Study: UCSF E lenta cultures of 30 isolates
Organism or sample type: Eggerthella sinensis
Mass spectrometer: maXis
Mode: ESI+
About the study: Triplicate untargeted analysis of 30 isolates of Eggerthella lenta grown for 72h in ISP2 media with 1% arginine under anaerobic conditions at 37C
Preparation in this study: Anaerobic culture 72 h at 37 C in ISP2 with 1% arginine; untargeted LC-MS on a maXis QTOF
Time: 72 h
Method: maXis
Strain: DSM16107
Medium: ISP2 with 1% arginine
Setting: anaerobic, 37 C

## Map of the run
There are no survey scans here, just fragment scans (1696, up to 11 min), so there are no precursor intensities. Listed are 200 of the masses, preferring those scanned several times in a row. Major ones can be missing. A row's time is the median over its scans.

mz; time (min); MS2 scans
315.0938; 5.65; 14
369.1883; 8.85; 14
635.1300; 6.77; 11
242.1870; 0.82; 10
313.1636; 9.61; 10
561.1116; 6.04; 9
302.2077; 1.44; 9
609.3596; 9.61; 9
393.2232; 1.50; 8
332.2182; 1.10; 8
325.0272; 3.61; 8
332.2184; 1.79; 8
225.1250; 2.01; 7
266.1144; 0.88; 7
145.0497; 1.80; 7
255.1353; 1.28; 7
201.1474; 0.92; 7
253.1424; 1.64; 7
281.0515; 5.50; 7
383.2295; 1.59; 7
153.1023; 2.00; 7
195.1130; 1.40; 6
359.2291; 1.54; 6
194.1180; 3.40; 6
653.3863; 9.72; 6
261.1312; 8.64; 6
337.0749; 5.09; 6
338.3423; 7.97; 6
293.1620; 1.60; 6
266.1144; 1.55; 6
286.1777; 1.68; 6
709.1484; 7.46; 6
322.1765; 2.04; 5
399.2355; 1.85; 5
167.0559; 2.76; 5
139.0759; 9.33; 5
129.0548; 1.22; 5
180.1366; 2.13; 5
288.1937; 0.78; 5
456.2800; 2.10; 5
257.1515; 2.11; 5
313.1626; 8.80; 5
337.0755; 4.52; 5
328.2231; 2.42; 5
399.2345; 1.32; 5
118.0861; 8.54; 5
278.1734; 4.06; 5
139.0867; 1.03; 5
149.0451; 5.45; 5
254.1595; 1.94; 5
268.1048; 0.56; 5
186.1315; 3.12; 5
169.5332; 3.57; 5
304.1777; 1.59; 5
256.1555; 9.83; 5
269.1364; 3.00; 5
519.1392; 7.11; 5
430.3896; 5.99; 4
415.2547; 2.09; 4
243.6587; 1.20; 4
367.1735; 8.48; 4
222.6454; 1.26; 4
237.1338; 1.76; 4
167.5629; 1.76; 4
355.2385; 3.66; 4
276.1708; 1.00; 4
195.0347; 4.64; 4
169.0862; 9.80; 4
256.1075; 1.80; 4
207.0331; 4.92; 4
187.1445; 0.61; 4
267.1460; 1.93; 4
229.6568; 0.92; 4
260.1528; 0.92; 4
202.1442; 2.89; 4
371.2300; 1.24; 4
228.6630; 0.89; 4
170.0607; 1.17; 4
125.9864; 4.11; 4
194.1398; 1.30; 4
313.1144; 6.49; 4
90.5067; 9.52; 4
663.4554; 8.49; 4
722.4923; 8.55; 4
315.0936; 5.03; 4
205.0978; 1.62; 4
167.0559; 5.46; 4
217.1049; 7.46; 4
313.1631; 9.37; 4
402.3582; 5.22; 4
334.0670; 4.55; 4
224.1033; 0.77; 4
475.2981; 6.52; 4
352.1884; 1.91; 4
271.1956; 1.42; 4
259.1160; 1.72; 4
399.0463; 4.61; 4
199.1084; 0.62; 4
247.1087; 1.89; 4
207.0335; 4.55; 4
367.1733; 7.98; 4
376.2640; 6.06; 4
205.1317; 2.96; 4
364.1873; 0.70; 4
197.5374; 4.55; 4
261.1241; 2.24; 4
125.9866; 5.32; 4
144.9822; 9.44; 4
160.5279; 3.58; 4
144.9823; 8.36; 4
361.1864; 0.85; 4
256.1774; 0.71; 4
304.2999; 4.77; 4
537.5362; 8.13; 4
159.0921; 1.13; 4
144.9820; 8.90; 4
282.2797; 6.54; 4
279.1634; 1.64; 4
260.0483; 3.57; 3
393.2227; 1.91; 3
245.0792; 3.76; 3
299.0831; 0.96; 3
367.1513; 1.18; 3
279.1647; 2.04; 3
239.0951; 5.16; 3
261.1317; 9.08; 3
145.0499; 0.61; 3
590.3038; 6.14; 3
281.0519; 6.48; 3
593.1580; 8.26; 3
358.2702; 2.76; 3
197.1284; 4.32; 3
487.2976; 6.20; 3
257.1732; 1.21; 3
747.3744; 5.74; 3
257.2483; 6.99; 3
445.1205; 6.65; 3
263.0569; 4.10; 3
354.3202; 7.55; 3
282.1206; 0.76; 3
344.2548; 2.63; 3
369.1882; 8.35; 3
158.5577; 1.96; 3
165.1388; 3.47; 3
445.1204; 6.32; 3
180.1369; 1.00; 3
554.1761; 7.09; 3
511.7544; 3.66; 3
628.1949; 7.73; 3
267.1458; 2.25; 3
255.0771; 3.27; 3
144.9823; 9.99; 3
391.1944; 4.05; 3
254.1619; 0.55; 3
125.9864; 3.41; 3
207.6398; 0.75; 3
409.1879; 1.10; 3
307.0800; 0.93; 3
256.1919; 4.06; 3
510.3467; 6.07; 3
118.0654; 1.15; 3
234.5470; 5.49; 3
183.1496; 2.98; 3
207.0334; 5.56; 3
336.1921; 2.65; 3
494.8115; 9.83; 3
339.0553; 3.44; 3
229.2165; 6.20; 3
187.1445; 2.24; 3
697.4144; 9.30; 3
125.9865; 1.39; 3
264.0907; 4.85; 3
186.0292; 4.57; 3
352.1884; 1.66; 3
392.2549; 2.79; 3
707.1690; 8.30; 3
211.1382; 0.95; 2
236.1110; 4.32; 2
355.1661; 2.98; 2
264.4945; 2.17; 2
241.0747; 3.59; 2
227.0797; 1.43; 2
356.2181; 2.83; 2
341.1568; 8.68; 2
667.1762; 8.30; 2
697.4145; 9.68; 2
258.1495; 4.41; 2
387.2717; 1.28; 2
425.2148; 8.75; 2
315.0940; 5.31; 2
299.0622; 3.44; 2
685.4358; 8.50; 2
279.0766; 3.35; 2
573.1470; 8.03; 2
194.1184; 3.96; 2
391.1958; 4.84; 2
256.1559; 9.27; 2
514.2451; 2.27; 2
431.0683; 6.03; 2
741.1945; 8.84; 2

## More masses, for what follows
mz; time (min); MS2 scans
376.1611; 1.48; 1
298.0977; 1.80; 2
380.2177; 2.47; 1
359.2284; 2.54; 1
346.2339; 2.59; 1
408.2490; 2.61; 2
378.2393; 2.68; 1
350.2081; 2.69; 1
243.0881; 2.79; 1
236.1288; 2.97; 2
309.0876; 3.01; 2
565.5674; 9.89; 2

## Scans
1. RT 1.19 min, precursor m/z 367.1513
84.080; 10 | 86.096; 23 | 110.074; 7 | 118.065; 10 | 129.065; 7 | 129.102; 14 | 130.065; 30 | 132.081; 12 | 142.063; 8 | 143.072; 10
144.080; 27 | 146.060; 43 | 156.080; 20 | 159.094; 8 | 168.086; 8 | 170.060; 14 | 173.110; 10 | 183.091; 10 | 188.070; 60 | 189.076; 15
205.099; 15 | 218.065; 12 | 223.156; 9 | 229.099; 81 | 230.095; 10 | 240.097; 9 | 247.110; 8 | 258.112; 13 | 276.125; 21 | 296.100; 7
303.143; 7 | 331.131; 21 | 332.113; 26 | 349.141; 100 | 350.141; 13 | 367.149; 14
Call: [M+H]+ of C17H22N2O7; probably 1-beta-D-Glucopyranosyl-L-tryptophan, NC(Cc1cn(C2OC(CO)C(O)C(O)C2O)c2ccccc12)C(=O)O or a near isomer.
Annotated peaks: 367.149 = precursor | 349.141 = C17H21N2O6+ (loss of H2O) | 332.113 = C17H18NO6+ (loss of H2O + NH3) | 331.131 = C17H19N2O5+ (loss of 2 H2O) | 276.125 = C15H18NO4+ (loss of C2H5NO3) | 258.112 = C15H16NO3+ (loss of C2H7NO4) | 230.095 = C14H14O3+• | 229.099 = C13H13N2O2+ (loss of C4H10O5) | 218.065 = C8H12NO6+ (loss of C9H11NO) | 188.070 = C11H10NO2+ (loss of C6H13NO5) | 170.060 = C11H8NO+ (loss of C6H15NO6) | 156.080 = C11H10N+ | 146.060 = C9H8NO+ | 132.081 = C9H10N+ | 130.065 = C9H8N+ | 129.102 = C6H13N2O+ | 129.065 = C5H9N2O2+ | 118.065 = C8H8N+ | 86.096 = C5H12N+

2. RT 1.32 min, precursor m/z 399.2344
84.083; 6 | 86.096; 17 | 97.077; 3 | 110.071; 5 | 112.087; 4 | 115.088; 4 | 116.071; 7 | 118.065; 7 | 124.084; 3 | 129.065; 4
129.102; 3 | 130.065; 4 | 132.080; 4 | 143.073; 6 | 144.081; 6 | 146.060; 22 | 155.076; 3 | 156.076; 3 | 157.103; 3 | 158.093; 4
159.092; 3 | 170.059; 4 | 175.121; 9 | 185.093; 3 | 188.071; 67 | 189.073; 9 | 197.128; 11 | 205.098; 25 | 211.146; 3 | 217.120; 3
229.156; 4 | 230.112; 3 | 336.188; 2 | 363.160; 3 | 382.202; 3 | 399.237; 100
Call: Tentatively Pyroglutamylisoleucylarginine, CCC(C)C(NC(=O)C1CCC(=O)N1)C(=O)NC(CCCN=C(N)N)C(=O)O or a related isomer (C17H30N6O5, [M+H]+).
Annotated peaks: 399.237 = precursor | 229.156 = C11H21N2O3+ (loss of C6H10N4O2) | 217.120 = C10H13N6+ | 205.098 = C11H13N2O2+ (loss of C6H18N4O3) | 197.128 = C10H17N2O2+ | 188.071 = C11H10NO2+ | 185.093 = C8H13N2O3+ | 158.093 = C6H12N3O2+ | 146.060 = C9H8NO+ | 144.081 = C10H10N+ | 130.065 = C9H8N+ | 129.102 = C6H13N2O+ | 118.065 = C8H8N+ | 116.071 = C5H10NO2+ | 112.087 = C5H10N3+ | 110.071 = C5H8N3+ | 97.077 = C5H9N2+ | 86.096 = C5H12N+

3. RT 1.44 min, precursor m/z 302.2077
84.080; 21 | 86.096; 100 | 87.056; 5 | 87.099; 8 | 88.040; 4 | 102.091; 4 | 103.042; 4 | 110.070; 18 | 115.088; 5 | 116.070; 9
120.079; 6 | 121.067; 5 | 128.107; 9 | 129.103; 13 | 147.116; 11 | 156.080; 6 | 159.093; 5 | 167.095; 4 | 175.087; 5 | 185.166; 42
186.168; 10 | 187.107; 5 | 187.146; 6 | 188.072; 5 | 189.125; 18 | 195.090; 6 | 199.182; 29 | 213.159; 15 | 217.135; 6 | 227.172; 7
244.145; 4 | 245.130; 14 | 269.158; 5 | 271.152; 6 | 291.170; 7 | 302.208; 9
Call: C14H28N3O4+; most likely C14H27N3O4 as [M+H]+. No structure assigned.
Annotated peaks: 302.208 = precursor | 217.135 = C13H17N2O+ | 189.125 = C8H17N2O3+ (loss of C6H11NO) | 187.107 = C8H15N2O3+ (loss of C6H13NO) | 159.093 = C10H11N2+ | 156.080 = C11H10N+ | 147.116 = C11H15+ | 129.103 = C6H13N2O+ (loss of C8H15NO3) | 128.107 = C7H14NO+ (loss of C7H14N2O3) | 116.070 = C5H10NO2+ (loss of C9H18N2O2) | 110.070 = C5H8N3+ (loss of C9H20O4) | 102.091 = C5H12NO+ | 88.040 = C3H6NO2+ | 87.056 = C3H7N2O+ | 86.096 = C5H12N+ | 84.080 = C5H10N+

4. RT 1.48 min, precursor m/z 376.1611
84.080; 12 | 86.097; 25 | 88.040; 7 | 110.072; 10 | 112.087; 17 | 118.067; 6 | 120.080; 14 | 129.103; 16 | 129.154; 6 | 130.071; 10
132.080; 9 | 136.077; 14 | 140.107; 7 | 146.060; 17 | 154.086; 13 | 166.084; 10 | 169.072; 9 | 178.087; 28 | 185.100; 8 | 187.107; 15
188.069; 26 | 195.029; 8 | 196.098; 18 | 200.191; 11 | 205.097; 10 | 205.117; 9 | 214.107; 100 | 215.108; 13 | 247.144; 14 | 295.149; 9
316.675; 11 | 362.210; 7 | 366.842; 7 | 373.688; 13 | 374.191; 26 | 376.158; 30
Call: Tentatively Simmondsin, COC1CC(OC2OC(CO)C(O)C(O)C2O)C(=CC#N)C(O)C1OC or a related isomer (C16H25NO9, [M+H]+).
Annotated peaks: 376.158 = precursor | 214.107 = C10H16NO4+ (loss of C6H10O5) | 196.098 = C10H14NO3+ (loss of C6H12O6) | 195.029 = C9H7O5+ | 178.087 = C10H12NO2+ (loss of C6H14O7) | 154.086 = C8H12NO2+ | 146.060 = C9H8NO+ | 140.107 = C8H14NO+ | 136.077 = C8H10NO+ | 120.080 = C8H10N+ | 88.040 = C3H6NO2+ | 86.097 = C5H12N+ | 84.080 = C5H10N+
Candidates for C16H25NO9 [M+H]+, with the chance of each: Simmondsin, COC1CC(OC2OC(CO)C(O)C(O)C2O)C(=CC#N)C(O)C1OC, p=43% | not listed, p=57%

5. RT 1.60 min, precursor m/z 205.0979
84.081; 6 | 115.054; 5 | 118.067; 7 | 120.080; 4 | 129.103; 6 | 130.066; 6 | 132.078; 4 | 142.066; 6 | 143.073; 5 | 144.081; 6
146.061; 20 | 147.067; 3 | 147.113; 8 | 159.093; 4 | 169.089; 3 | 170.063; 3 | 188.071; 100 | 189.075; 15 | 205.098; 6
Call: C11H12N2O2, [M+H]+: Tryptophan or an isomer (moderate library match). NC(Cc1c[nH]c2ccccc12)C(=O)O The isomer O=C(O)CNCc1c[nH]c2ccccc12 fits about as well. Compound class: Organoheterocyclic compounds / Indoles and derivatives.
Annotated peaks: 205.098 = precursor | 188.071 = C11H10NO2+ (loss of NH3) | 159.093 = C10H11N2+ (loss of CH2O2) | 146.061 = C9H8NO+ (loss of C2H5NO) | 144.081 = C10H10N+ (loss of CH3NO2) | 142.066 = C10H8N+ (loss of CH5NO2) | 115.054 = C9H7+ (loss of C2H6N2O2)

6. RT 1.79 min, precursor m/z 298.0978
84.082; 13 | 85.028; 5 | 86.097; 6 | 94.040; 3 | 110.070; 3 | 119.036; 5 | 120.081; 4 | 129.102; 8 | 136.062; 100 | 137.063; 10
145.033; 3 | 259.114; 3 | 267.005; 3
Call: [M+H]+ of C11H15N5O3S; probably 5'-methylthioadenosine, CSCC1OC(n2cnc3c(N)ncnc32)C(O)C1O or a near isomer. Class: 5'-deoxyribonucleosides.
Annotated peaks: 136.062 = C5H6N5+ (loss of C6H10O3S) | 129.102 = C6H13N2O+ (loss of C5H3N3O2S) | 120.081 = C8H10N+ (loss of C3H6N4O3S) | 119.036 = C5H3N4+ (loss of C6H13NO3S) | 86.097 = C5H12N+ | 85.028 = C4H5O2+ | 84.082 = C5H10N+
Candidates for C11H15N5O3S [M+H]+, with the chance of each: 5'-methylthioadenosine, CSCC1OC(n2cnc3c(N)ncnc32)C(O)C1O, p=36% | not listed, p=64%

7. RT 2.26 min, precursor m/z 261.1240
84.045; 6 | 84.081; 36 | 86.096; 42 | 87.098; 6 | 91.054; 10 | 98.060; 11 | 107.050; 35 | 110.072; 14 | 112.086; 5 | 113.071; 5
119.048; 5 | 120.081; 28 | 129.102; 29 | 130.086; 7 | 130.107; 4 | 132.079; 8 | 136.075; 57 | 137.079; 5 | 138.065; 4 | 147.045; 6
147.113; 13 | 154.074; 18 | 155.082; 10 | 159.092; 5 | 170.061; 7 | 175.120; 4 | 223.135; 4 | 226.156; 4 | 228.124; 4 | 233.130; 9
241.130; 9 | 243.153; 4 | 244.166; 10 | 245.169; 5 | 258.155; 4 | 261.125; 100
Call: Tentatively cyclo(tyrosyl-prolyl), O=C1NC(Cc2ccc(O)cc2)C(=O)N2CCCC12 or a related isomer (C14H16N2O3, [M+H]+).
Annotated peaks: 261.125 = precursor | 233.130 = C13H17N2O2+ (loss of CO) | 170.061 = C11H8NO+ (loss of C3H9NO2) | 159.092 = C10H11N2+ (loss of C4H6O3) | 155.082 = C7H11N2O2+ (loss of C7H6O) | 154.074 = C7H10N2O2+• | 147.045 = C9H7O2+ (loss of C5H10N2O) | 136.075 = C8H10NO+ (loss of C6H7NO2) | 130.086 = C6H12NO2+ (loss of C8H5NO) | 129.102 = C6H13N2O+ (loss of C8H4O2) | 120.081 = C8H10N+ (loss of C6H7NO3) | 113.071 = C5H9N2O+ (loss of C9H8O2) | 107.050 = C7H7O+ (loss of C7H10N2O2) | 98.060 = C5H8NO+ (loss of C9H9NO2) | 91.054 = C7H7+ (loss of C7H10N2O3) | 86.096 = C5H12N+ (loss of C9H5NO3) | 84.081 = C5H10N+ (loss of C9H7NO3) | 84.045 = C4H6NO+ (loss of C10H11NO2)

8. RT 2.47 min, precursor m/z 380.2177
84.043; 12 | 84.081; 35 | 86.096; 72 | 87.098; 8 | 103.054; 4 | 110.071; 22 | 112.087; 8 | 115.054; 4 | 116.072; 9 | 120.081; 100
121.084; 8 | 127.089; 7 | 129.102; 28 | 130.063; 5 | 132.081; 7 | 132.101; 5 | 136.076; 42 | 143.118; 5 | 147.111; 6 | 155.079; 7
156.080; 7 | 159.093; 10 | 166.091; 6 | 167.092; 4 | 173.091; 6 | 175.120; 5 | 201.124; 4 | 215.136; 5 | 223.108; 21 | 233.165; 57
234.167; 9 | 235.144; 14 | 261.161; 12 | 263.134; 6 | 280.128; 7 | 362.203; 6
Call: Tentatively Leu-Phe-Thr, CC(C)CC(N)C(=O)NC(Cc1ccccc1)C(=O)NC(C(=O)O)C(C)O or a related isomer (C19H29N3O5, [M+H]+).
Annotated peaks: 280.128 = C13H18N3O4+ (loss of C6H12O) | 261.161 = C15H21N2O2+ (loss of C4H9NO3) | 235.144 = C13H19N2O2+ (loss of C6H11NO3) | 233.165 = C14H21N2O+ (loss of C5H9NO4) | 223.108 = C11H15N2O3+ (loss of C8H15NO2) | 201.124 = C9H17N2O3+ (loss of C10H13NO2) | 159.093 = C10H11N2+ | 143.118 = C7H15N2O+ | 136.076 = C8H10NO+ | 132.081 = C9H10N+ | 129.102 = C6H13N2O+ | 120.081 = C8H10N+ | 115.054 = C9H7+ | 112.087 = C5H10N3+ | 110.071 = C5H8N3+ | 86.096 = C5H12N+ | 84.081 = C5H10N+
Candidates for C19H29N3O5 [M+H]+, with the chance of each: Leu-Phe-Thr, CC(C)CC(N)C(=O)NC(Cc1ccccc1)C(=O)NC(C(=O)O)C(C)O, p=10% | not listed, p=90%

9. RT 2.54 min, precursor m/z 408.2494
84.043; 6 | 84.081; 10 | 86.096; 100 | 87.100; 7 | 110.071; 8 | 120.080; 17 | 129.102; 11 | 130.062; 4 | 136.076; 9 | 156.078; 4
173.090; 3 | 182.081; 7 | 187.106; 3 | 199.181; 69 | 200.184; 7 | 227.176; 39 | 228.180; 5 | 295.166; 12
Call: [M+H]+ of C21H33N3O5; probably Leu-Leu-Tyr, CC(C)CC(N)C(=O)NC(CC(C)C)C(=O)NC(Cc1ccc(O)cc1)C(=O)O or a near isomer.
Annotated peaks: 295.166 = C15H23N2O4+ (loss of C6H11NO) | 227.176 = C12H23N2O2+ (loss of C9H11NO3) | 199.181 = C11H23N2O+ | 182.081 = C9H12NO3+ | 136.076 = C8H10NO+ | 129.102 = C6H13N2O+ | 120.080 = C8H10N+ | 110.071 = C5H8N3+ | 86.096 = C5H12N+ | 84.081 = C5H10N+
Candidates for C21H33N3O5 [M+H]+, with the chance of each: Leu-Leu-Tyr, CC(C)CC(N)C(=O)NC(CC(C)C)C(=O)NC(Cc1ccc(O)cc1)C(=O)O, p=7% | Leu-Ile-Tyr, CCC(C)C(NC(=O)C(N)CC(C)C)C(=O)NC(Cc1ccc(O)cc1)C(=O)O, p=5% | Ile-Leu-Tyr, CCC(C)C(N)C(=O)NC(CC(C)C)C(=O)NC(Cc1ccc(O)cc1)C(=O)O, p=3% | not listed, p=85%

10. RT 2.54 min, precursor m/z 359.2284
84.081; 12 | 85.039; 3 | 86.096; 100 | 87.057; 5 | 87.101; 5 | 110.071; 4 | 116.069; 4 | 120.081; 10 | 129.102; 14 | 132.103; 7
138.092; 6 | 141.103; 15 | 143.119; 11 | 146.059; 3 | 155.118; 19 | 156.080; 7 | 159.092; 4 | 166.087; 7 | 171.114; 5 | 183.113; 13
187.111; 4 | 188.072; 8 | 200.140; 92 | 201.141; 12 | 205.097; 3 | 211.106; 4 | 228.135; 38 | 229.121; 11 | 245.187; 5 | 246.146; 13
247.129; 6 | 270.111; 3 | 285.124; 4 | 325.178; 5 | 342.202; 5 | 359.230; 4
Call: Tentatively Leu-Asn-Ile, CCC(C)C(NC(=O)C(CC(N)=O)NC(=O)C(N)CC(C)C)C(=O)O or a related isomer (C16H30N4O5, [M+H]+).
Annotated peaks: 359.230 = precursor | 342.202 = C16H28N3O5+ (loss of NH3) | 247.129 = C10H19N2O5+ (loss of C6H12N2) | 246.146 = C10H20N3O4+ (loss of C6H11NO) | 245.187 = C12H25N2O3+ (loss of C4H6N2O2) | 228.135 = C10H18N3O3+ (loss of C6H13NO2) | 200.140 = C9H18N3O2+ (loss of C7H13NO3) | 188.072 = C11H10NO2+ | 183.113 = C9H15N2O2+ (loss of C7H16N2O3) | 171.114 = C8H15N2O2+ (loss of C8H16N2O3) | 166.087 = C9H12NO2+ (loss of C7H19N3O3) | 156.080 = C11H10N+ | 155.118 = C8H15N2O+ | 143.119 = C7H15N2O+ | 141.103 = C7H13N2O+ | 138.092 = C8H12NO+ | 132.103 = C6H14NO2+ | 129.102 = C6H13N2O+ | 120.081 = C8H10N+ | 110.071 = C5H8N3+ | 86.096 = C5H12N+ | 84.081 = C5H10N+

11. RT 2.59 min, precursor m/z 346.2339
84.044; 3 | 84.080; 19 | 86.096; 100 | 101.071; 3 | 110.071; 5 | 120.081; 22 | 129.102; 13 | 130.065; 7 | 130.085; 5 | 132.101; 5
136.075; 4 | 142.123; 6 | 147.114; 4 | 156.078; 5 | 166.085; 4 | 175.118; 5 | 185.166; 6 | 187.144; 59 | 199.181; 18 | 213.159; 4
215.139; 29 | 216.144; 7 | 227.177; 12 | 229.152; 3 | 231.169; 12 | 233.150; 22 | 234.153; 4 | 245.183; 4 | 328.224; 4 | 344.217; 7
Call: Tentatively Ile-Thr-Leu, CCC(C)C(N)C(=O)NC(C(=O)NC(CC(C)C)C(=O)O)C(C)O or a related isomer (C16H31N3O5, [M+H]+). Class: Polypeptides.
Annotated peaks: 328.224 = C16H30N3O4+ (loss of H2O) | 233.150 = C10H21N2O4+ (loss of C6H11NO) | 227.177 = C12H23N2O2+ (loss of C4H9NO3) | 215.139 = C10H19N2O3+ (loss of C6H13NO2) | 213.159 = C11H21N2O2+ (loss of C5H11NO3) | 199.181 = C11H23N2O+ (loss of C5H9NO4) | 187.144 = C9H19N2O2+ (loss of C7H13NO3) | 185.166 = C10H21N2O+ (loss of C6H11NO4) | 142.123 = C8H16NO+ | 132.101 = C6H14NO2+ | 130.065 = C9H8N+ | 129.102 = C6H13N2O+ | 120.081 = C8H10N+ | 110.071 = C5H8N3+ | 86.096 = C5H12N+ | 84.080 = C5H10N+

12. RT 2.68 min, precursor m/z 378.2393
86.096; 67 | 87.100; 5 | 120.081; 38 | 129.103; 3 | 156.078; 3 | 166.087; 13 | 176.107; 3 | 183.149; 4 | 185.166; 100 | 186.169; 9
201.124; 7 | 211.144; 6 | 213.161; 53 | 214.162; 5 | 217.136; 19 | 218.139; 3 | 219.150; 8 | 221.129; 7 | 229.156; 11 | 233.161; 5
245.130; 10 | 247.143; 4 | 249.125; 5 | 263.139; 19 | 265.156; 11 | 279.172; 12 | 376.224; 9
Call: Tentatively Val-Leu-Phe, CC(C)CC(NC(=O)C(N)C(C)C)C(=O)NC(Cc1ccccc1)C(=O)O or a related isomer (C20H31N3O4, [M+H]+).
Annotated peaks: 279.172 = C15H23N2O3+ (loss of C5H9NO) | 265.156 = C14H21N2O3+ (loss of C6H11NO) | 263.139 = C14H19N2O3+ (loss of C6H13NO) | 249.125 = C13H17N2O3+ (loss of C7H15NO) | 245.130 = C14H17N2O2+ (loss of C6H15NO2) | 229.156 = C11H21N2O3+ (loss of C9H11NO) | 221.129 = C12H17N2O2+ (loss of C8H15NO2) | 219.150 = C13H19N2O+ (loss of C7H13NO3) | 213.161 = C11H21N2O2+ (loss of C9H11NO2) | 211.144 = C11H19N2O2+ (loss of C9H13NO2) | 201.124 = C9H17N2O3+ (loss of C11H15NO) | 185.166 = C10H21N2O+ (loss of C10H11NO3) | 166.087 = C9H12NO2+ | 120.081 = C8H10N+ | 86.096 = C5H12N+

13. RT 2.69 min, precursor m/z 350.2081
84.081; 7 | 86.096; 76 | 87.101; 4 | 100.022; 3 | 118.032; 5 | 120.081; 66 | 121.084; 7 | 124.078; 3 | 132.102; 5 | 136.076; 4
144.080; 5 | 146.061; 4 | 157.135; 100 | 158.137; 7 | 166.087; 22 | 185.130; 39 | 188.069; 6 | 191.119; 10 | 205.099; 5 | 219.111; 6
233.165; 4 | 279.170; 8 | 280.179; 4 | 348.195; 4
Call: Tentatively Ala-Leu-Phe, CC(C)CC(NC(=O)C(C)N)C(=O)NC(Cc1ccccc1)C(=O)O or a related isomer (C18H27N3O4, [M+H]+).
Annotated peaks: 279.170 = C15H23N2O3+ (loss of C3H5NO) | 205.099 = C11H13N2O2+ (loss of C7H15NO2) | 191.119 = C11H15N2O+ (loss of C7H13NO3) | 166.087 = C9H12NO2+ (loss of C9H16N2O2) | 157.135 = C8H17N2O+ (loss of C10H11NO3) | 144.080 = C10H10N+ | 136.076 = C8H10NO+ | 132.102 = C6H14NO2+ | 120.081 = C8H10N+ | 86.096 = C5H12N+ | 84.081 = C5H10N+
Candidates for C18H27N3O4 [M+H]+, with the chance of each: Ala-Leu-Phe, CC(C)CC(NC(=O)C(C)N)C(=O)NC(Cc1ccccc1)C(=O)O, p=40% | Ala-Ile-Phe, CCC(C)C(NC(=O)C(C)N)C(=O)NC(Cc1ccccc1)C(=O)O, p=4% | Ala-Phe-Leu, CC(C)CC(NC(=O)C(Cc1ccccc1)NC(=O)C(C)N)C(=O)O, p=3% | not listed, p=53%

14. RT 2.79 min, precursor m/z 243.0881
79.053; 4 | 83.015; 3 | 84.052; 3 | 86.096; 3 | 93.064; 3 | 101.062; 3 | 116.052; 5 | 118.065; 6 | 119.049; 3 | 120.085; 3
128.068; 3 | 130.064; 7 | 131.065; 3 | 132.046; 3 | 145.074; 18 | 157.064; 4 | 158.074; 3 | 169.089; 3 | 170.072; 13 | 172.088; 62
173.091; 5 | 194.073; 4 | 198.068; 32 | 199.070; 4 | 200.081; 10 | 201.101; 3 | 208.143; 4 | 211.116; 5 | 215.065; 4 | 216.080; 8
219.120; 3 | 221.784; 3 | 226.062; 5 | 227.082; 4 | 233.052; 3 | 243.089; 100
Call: Likely lumichrome, Cc1cc2nc3[nH]c(=O)[nH]c(=O)c3nc2cc1C (C12H10N4O2, [M+H]+). Class: Pteridines and derivatives.
Annotated peaks: 243.089 = precursor | 226.062 = C12H8N3O2+ (loss of NH3) | 200.081 = C11H10N3O+ (loss of HNCO) | 198.068 = C11H8N3O+ (loss of CH3NO) | 172.088 = C10H10N3+ (loss of C2HNO2) | 170.072 = C10H8N3+ (loss of C2H3NO2) | 119.049 = C8H7O+ (loss of C4H4N4O) | 118.065 = C8H8N+ (loss of C4H3N3O2) | 79.053 = C6H7+ (loss of C6H4N4O2)
Candidates for C12H10N4O2 [M+H]+, with the chance of each: lumichrome, Cc1cc2nc3[nH]c(=O)[nH]c(=O)c3nc2cc1C, p=88% | not listed, p=12%

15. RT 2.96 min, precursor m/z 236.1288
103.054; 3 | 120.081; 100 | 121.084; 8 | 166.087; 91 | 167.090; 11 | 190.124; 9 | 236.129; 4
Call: Putatively Phe-C4:0 (C13H17NO3, [M+H]+): CCCC(=O)NC(Cc1ccccc1)C(=O)O.
Annotated peaks: 236.129 = precursor | 190.124 = C12H16NO+ (loss of CH2O2) | 166.087 = C9H12NO2+ (loss of C4H6O) | 120.081 = C8H10N+ phenylalanine immonium | 103.054 = C8H7+ (loss of C5H11NO3)

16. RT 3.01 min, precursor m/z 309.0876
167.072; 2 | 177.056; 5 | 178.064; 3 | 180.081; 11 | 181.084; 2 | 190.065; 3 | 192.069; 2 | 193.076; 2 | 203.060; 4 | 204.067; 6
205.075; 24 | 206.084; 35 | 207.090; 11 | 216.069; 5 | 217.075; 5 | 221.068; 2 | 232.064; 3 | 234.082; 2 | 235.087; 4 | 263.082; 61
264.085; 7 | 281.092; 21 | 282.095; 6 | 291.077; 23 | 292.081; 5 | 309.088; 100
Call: [M+H]+ of C17H12N2O4; best candidate, uncertain: Flazin, O=C(O)c1cc2c([nH]c3ccccc32)c(-c2ccc(CO)o2)n1.
Annotated peaks: 309.088 = precursor | 291.077 = C17H11N2O3+ (loss of H2O) | 281.092 = C16H13N2O3+ (loss of CO) | 263.082 = C16H11N2O2+ (loss of CH2O2) | 235.087 = C15H11N2O+ (loss of C2H2O3) | 217.075 = C15H9N2+ (loss of C2H4O4) | 206.084 = C14H10N2+• | 205.075 = C14H9N2+ (loss of C3H4O4) | 204.067 = C14H8N2+• | 190.065 = C14H8N+ (loss of C3H5NO4) | 180.081 = C13H10N+ (loss of C4H3NO4) | 177.056 = C10H9O3+ (loss of C7H4N2O)
Candidates for C17H12N2O4 [M+H]+, with the chance of each: Flazin, O=C(O)c1cc2c([nH]c3ccccc32)c(-c2ccc(CO)o2)n1, p=52% | O=C1c2ncccc2-c2[nH]c(=O)c3cc(CO)c(CO)cc3c21, p=3% | not listed, p=45%

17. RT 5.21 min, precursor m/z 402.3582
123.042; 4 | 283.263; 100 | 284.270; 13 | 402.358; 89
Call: Tentatively 2-hexadecanoyloxyethyl-bis(2-hydroxyethyl)-methylazanium, CCCCCCCCCCCCCCCC(=O)OCC[N+](C)(CCO)CCO or a related isomer (C23H48NO4, [M]+).
Annotated peaks: 402.358 = precursor | 283.263 = C18H35O2+ (loss of C5H13NO2)

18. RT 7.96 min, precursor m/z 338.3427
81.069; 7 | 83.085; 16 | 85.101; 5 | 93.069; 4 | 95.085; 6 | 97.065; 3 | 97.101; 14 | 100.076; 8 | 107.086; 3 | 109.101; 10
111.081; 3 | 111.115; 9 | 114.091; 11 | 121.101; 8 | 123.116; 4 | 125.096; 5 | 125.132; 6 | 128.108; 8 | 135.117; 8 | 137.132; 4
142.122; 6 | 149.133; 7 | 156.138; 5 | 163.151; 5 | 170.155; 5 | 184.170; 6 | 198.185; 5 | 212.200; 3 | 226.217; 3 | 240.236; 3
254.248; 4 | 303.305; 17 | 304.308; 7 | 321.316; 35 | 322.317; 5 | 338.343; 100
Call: C22H43NO, seen as [M+H]+: FA 22:1 amide.
Annotated peaks: 338.343 = precursor | 321.316 = C22H41O+ (loss of NH3) | 303.305 = C22H39+ (loss of H2O + NH3) | 254.248 = C16H32NO+ (loss of C6H12) | 226.217 = C14H28NO+ (loss of C8H16) | 212.200 = C13H26NO+ (loss of C9H18) | 198.185 = C12H24NO+ (loss of C10H20) | 184.170 = C11H22NO+ (loss of C11H22) | 170.155 = C10H20NO+ (loss of C12H24) | 156.138 = C9H18NO+ (loss of C13H26) | 149.133 = C11H17+ | 142.122 = C8H16NO+ (loss of C14H28) | 137.132 = C10H17+ | 135.117 = C10H15+ | 128.108 = C7H14NO+ | 125.132 = C9H17+ | 125.096 = C8H13O+ | 121.101 = C9H13+ | 114.091 = C6H12NO+ | 111.081 = C7H11O+ | 109.101 = C8H13+ | 107.086 = C8H11+ | 100.076 = C5H10NO+ | 97.101 = C7H13+ | 97.065 = C6H9O+ | 95.085 = C7H11+ | 93.069 = C7H9+ | 85.101 = C6H13+ | 83.085 = C6H11+ | 81.069 = C6H9+

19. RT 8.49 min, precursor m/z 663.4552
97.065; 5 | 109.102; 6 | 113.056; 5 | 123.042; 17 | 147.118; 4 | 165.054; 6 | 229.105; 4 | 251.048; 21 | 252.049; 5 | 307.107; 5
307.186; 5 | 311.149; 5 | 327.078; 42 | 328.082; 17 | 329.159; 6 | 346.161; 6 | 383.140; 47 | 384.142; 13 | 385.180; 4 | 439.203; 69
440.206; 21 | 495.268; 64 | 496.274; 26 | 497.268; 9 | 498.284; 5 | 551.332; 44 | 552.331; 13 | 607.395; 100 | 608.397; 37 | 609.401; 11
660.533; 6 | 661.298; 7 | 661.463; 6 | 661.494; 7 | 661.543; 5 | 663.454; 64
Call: Tentative: Tris(2,4-di-tert-butylphenyl)phosphate (C42H63O4P, [M+H]+), CC(C)(C)c1ccc(OP(=O)(Oc2ccc(C(C)(C)C)cc2C(C)(C)C)Oc2ccc(C(C)(C)C)cc2C(C)(C)C)c(C(C)(C)C)c1, or a close isomer. Compound class: Organic phosphoric acids and derivatives.
Annotated peaks: 663.454 = precursor | 607.395 = C38H56O4P+ (loss of C4H8) | 551.332 = C34H48O4P+ (loss of C8H16) | 496.274 = C30H41O4P+• | 495.268 = C30H40O4P+ (loss of C12H24) | 439.203 = C26H32O4P+ | 383.140 = C22H24O4P+ | 327.078 = C18H16O4P+

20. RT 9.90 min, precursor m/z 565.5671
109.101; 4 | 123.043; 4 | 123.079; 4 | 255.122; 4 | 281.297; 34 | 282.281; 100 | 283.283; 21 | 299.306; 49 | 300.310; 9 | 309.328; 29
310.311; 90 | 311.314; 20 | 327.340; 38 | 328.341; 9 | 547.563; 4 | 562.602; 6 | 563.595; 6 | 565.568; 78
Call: [M+H]+ of C36H72N2O2; probably N-[2-(hexadecanoylamino)ethyl]octadecanamide, CCCCCCCCCCCCCCCCCC(=O)NCCNC(=O)CCCCCCCCCCCCCCC or a near isomer.
Annotated peaks: 565.568 = precursor | 327.340 = C20H43N2O+ | 310.311 = C20H40NO+ | 309.328 = C20H41N2+ | 299.306 = C18H39N2O+ | 282.281 = C18H36NO+ | 281.297 = C18H37N2+

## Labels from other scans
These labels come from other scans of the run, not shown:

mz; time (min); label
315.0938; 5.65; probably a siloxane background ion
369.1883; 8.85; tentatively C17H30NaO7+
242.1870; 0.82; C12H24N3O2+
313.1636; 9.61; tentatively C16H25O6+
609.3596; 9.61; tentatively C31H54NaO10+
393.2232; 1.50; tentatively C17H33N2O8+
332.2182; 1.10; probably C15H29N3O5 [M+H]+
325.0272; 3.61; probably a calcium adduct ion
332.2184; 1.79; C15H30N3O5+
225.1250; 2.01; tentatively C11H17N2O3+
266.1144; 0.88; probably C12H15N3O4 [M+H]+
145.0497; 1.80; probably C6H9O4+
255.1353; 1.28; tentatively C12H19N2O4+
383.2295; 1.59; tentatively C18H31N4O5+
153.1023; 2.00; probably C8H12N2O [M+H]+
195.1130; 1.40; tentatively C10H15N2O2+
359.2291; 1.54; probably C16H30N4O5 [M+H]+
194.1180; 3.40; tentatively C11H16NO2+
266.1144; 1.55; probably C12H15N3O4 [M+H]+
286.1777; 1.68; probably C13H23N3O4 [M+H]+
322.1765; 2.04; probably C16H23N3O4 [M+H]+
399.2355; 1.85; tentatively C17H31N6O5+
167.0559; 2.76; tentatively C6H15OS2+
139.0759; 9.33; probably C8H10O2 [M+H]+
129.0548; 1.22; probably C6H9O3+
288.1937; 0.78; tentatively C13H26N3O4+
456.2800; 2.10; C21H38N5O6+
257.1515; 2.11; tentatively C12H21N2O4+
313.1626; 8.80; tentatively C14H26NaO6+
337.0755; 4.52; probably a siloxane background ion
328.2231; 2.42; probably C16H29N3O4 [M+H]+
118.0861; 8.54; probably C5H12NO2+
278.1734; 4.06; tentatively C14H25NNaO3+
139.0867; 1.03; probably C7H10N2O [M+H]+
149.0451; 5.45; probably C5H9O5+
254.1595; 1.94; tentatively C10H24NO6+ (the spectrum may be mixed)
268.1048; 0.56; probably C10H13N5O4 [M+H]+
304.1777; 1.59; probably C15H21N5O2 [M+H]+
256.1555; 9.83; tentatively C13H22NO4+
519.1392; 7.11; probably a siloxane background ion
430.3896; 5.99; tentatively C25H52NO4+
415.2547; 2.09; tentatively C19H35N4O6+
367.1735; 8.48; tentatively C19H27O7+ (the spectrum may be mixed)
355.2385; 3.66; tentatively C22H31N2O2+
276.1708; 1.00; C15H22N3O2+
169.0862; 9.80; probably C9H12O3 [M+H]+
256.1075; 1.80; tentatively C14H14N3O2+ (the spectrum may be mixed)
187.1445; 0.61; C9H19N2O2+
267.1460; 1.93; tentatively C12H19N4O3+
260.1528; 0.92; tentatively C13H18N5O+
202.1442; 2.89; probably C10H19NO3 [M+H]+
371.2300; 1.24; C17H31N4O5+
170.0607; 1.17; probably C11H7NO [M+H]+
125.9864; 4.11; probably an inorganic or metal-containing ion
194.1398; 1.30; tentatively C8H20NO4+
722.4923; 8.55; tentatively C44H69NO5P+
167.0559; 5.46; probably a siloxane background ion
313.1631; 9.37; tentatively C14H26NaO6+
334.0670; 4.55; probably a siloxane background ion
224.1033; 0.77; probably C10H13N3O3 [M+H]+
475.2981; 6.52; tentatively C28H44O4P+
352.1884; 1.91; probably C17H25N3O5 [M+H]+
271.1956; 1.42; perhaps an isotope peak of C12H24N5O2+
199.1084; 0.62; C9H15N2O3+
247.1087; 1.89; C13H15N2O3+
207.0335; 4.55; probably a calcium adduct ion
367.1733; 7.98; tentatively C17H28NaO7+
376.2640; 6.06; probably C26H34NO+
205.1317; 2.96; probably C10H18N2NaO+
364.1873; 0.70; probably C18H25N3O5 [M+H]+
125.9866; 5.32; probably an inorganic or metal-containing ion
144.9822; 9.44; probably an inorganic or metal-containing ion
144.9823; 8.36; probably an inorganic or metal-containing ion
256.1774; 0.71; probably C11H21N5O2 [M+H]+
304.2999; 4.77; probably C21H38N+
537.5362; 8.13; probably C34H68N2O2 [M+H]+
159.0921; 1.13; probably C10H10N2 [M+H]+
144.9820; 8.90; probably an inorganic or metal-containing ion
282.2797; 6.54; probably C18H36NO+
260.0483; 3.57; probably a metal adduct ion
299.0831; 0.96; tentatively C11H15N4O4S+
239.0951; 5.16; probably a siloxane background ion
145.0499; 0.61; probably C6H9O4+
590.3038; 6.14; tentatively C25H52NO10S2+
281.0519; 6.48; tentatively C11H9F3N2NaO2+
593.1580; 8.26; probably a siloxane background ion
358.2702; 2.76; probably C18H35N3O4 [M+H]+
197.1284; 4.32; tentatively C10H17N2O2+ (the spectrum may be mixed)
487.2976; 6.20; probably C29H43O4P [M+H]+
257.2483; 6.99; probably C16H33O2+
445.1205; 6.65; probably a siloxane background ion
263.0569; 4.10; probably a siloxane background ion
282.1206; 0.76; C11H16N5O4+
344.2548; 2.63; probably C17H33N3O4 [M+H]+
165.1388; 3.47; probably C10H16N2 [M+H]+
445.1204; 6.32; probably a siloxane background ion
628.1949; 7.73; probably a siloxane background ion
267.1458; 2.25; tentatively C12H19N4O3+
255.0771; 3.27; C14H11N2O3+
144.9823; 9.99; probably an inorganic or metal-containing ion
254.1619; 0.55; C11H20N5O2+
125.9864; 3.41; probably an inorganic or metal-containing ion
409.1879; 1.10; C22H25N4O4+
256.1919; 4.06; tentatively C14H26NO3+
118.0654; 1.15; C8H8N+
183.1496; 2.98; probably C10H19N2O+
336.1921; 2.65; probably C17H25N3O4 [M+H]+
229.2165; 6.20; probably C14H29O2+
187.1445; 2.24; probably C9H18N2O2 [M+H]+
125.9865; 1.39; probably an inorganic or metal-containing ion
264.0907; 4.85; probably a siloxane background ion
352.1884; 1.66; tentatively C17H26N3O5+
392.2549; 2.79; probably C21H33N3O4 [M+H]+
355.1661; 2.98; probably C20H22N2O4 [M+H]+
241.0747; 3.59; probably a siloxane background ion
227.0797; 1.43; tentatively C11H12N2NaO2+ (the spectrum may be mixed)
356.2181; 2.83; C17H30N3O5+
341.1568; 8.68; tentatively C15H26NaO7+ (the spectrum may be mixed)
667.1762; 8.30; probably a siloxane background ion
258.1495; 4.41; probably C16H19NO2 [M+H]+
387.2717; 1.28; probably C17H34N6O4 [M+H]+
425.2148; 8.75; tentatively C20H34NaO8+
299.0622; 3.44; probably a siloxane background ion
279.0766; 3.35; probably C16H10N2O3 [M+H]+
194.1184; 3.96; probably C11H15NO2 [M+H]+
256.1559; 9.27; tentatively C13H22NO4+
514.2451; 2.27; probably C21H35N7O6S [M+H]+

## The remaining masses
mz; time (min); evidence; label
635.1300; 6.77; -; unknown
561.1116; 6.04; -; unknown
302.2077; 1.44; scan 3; probably C14H27N3O4 [M+H]+
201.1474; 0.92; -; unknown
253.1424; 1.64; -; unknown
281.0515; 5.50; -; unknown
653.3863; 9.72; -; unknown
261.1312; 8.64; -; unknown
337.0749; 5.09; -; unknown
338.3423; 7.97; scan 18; putatively FA 22:1 amide, C22H43NO [M+H]+, usually a lab contaminant
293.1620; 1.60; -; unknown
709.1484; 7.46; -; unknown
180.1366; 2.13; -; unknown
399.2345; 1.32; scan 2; tentatively Pyroglutamylisoleucylarginine or an isomer, C17H30N6O5 [M+H]+
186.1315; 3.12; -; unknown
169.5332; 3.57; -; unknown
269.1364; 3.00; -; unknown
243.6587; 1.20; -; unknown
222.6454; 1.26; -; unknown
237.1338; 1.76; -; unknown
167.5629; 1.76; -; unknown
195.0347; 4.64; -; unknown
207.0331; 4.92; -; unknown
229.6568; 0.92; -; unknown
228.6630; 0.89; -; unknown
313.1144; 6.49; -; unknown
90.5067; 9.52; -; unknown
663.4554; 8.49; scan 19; tentatively Tris(2,4-di-tert-butylphenyl)phosphate or an isomer, C42H63O4P [M+H]+, usually a lab contaminant
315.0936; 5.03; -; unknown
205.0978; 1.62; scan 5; tentatively Tryptophan or an isomer, C11H12N2O2 [M+H]+
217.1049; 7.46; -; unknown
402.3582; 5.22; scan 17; tentatively 2-hexadecanoyloxyethyl-bis(2-hydroxyethyl)-methylazanium or an isomer, C23H48NO4 [M]+, usually a lab contaminant
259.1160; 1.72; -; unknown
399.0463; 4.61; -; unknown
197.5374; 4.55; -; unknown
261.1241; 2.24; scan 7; tentatively cyclo(tyrosyl-prolyl) or an isomer, C14H16N2O3 [M+H]+
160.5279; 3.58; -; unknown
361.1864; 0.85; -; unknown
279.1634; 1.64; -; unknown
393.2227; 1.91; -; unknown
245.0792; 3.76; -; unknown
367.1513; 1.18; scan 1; likely 1-beta-D-Glucopyranosyl-L-tryptophan or an isomer, C17H22N2O7 [M+H]+
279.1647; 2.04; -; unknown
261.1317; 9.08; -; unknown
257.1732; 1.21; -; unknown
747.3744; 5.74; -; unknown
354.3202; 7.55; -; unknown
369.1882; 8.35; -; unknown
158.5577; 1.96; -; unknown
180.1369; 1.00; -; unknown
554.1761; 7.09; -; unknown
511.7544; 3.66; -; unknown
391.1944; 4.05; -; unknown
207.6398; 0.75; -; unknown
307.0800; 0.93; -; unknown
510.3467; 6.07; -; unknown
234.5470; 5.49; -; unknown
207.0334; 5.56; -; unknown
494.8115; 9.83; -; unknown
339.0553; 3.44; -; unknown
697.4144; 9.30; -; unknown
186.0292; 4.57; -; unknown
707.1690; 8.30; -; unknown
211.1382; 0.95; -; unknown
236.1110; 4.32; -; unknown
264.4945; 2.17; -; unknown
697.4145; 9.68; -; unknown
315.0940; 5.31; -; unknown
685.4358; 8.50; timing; probably [M+Na]+ of the molecule that gives 663.4554 (tentatively Tris(2,4-di-tert-butylphenyl)phosphate or an isomer), usually a lab contaminant
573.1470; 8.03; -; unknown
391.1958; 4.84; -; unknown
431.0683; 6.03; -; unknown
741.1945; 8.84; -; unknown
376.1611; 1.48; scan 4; tentatively Simmondsin or an isomer, C16H25NO9 [M+H]+
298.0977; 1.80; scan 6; likely 5'-methylthioadenosine or an isomer, C11H15N5O3S [M+H]+
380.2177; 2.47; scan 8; tentatively Leu-Phe-Thr or an isomer, C19H29N3O5 [M+H]+
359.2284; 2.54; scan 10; tentatively Leu-Asn-Ile or an isomer, C16H30N4O5 [M+H]+
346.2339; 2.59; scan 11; tentatively Ile-Thr-Leu or an isomer, C16H31N3O5 [M+H]+
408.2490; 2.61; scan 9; likely Leu-Leu-Tyr or an isomer, C21H33N3O5 [M+H]+
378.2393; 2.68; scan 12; tentatively Val-Leu-Phe or an isomer, C20H31N3O4 [M+H]+
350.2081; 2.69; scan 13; tentatively Ala-Leu-Phe or an isomer, C18H27N3O4 [M+H]+
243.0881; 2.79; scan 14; likely lumichrome, C12H10N4O2 [M+H]+
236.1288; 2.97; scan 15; putatively Phe-C4:0, C13H17NO3 [M+H]+
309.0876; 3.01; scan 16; tentatively Flazin, C17H12N2O4 [M+H]+
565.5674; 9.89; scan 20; likely N-[2-(hexadecanoylamino)ethyl]octadecanamide or an isomer, C36H72N2O2 [M+H]+, usually a lab contaminant

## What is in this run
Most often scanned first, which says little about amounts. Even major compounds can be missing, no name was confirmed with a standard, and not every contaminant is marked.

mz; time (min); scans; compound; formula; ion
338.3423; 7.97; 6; putatively FA 22:1 amide, usually a lab contaminant; C22H43NO; [M+H]+
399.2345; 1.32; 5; tentatively Pyroglutamylisoleucylarginine or an isomer; C17H30N6O5; [M+H]+
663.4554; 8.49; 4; tentatively Tris(2,4-di-tert-butylphenyl)phosphate or an isomer, usually a lab contaminant; C42H63O4P; [M+H]+
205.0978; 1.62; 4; tentatively Tryptophan or an isomer; C11H12N2O2; [M+H]+
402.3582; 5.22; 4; tentatively 2-hexadecanoyloxyethyl-bis(2-hydroxyethyl)-methylazanium or an isomer, usually a lab contaminant; C23H48NO4; [M]+
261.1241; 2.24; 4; tentatively cyclo(tyrosyl-prolyl) or an isomer; C14H16N2O3; [M+H]+
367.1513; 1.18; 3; likely 1-beta-D-Glucopyranosyl-L-tryptophan or an isomer; C17H22N2O7; [M+H]+
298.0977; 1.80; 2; likely 5'-methylthioadenosine or an isomer; C11H15N5O3S; [M+H]+
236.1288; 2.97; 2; putatively Phe-C4:0; C13H17NO3; [M+H]+
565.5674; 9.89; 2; likely N-[2-(hexadecanoylamino)ethyl]octadecanamide or an isomer, usually a lab contaminant; C36H72N2O2; [M+H]+
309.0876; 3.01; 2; tentatively Flazin; C17H12N2O4; [M+H]+
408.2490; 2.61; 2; likely Leu-Leu-Tyr or an isomer; C21H33N3O5; [M+H]+
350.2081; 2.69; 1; tentatively Ala-Leu-Phe or an isomer; C18H27N3O4; [M+H]+
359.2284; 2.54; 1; tentatively Leu-Asn-Ile or an isomer; C16H30N4O5; [M+H]+
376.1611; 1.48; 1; tentatively Simmondsin or an isomer; C16H25NO9; [M+H]+
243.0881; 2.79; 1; likely lumichrome; C12H10N4O2; [M+H]+
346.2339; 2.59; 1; tentatively Ile-Thr-Leu or an isomer; C16H31N3O5; [M+H]+
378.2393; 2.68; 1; tentatively Val-Leu-Phe or an isomer; C20H31N3O4; [M+H]+
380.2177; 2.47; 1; tentatively Leu-Phe-Thr or an isomer; C19H29N3O5; [M+H]+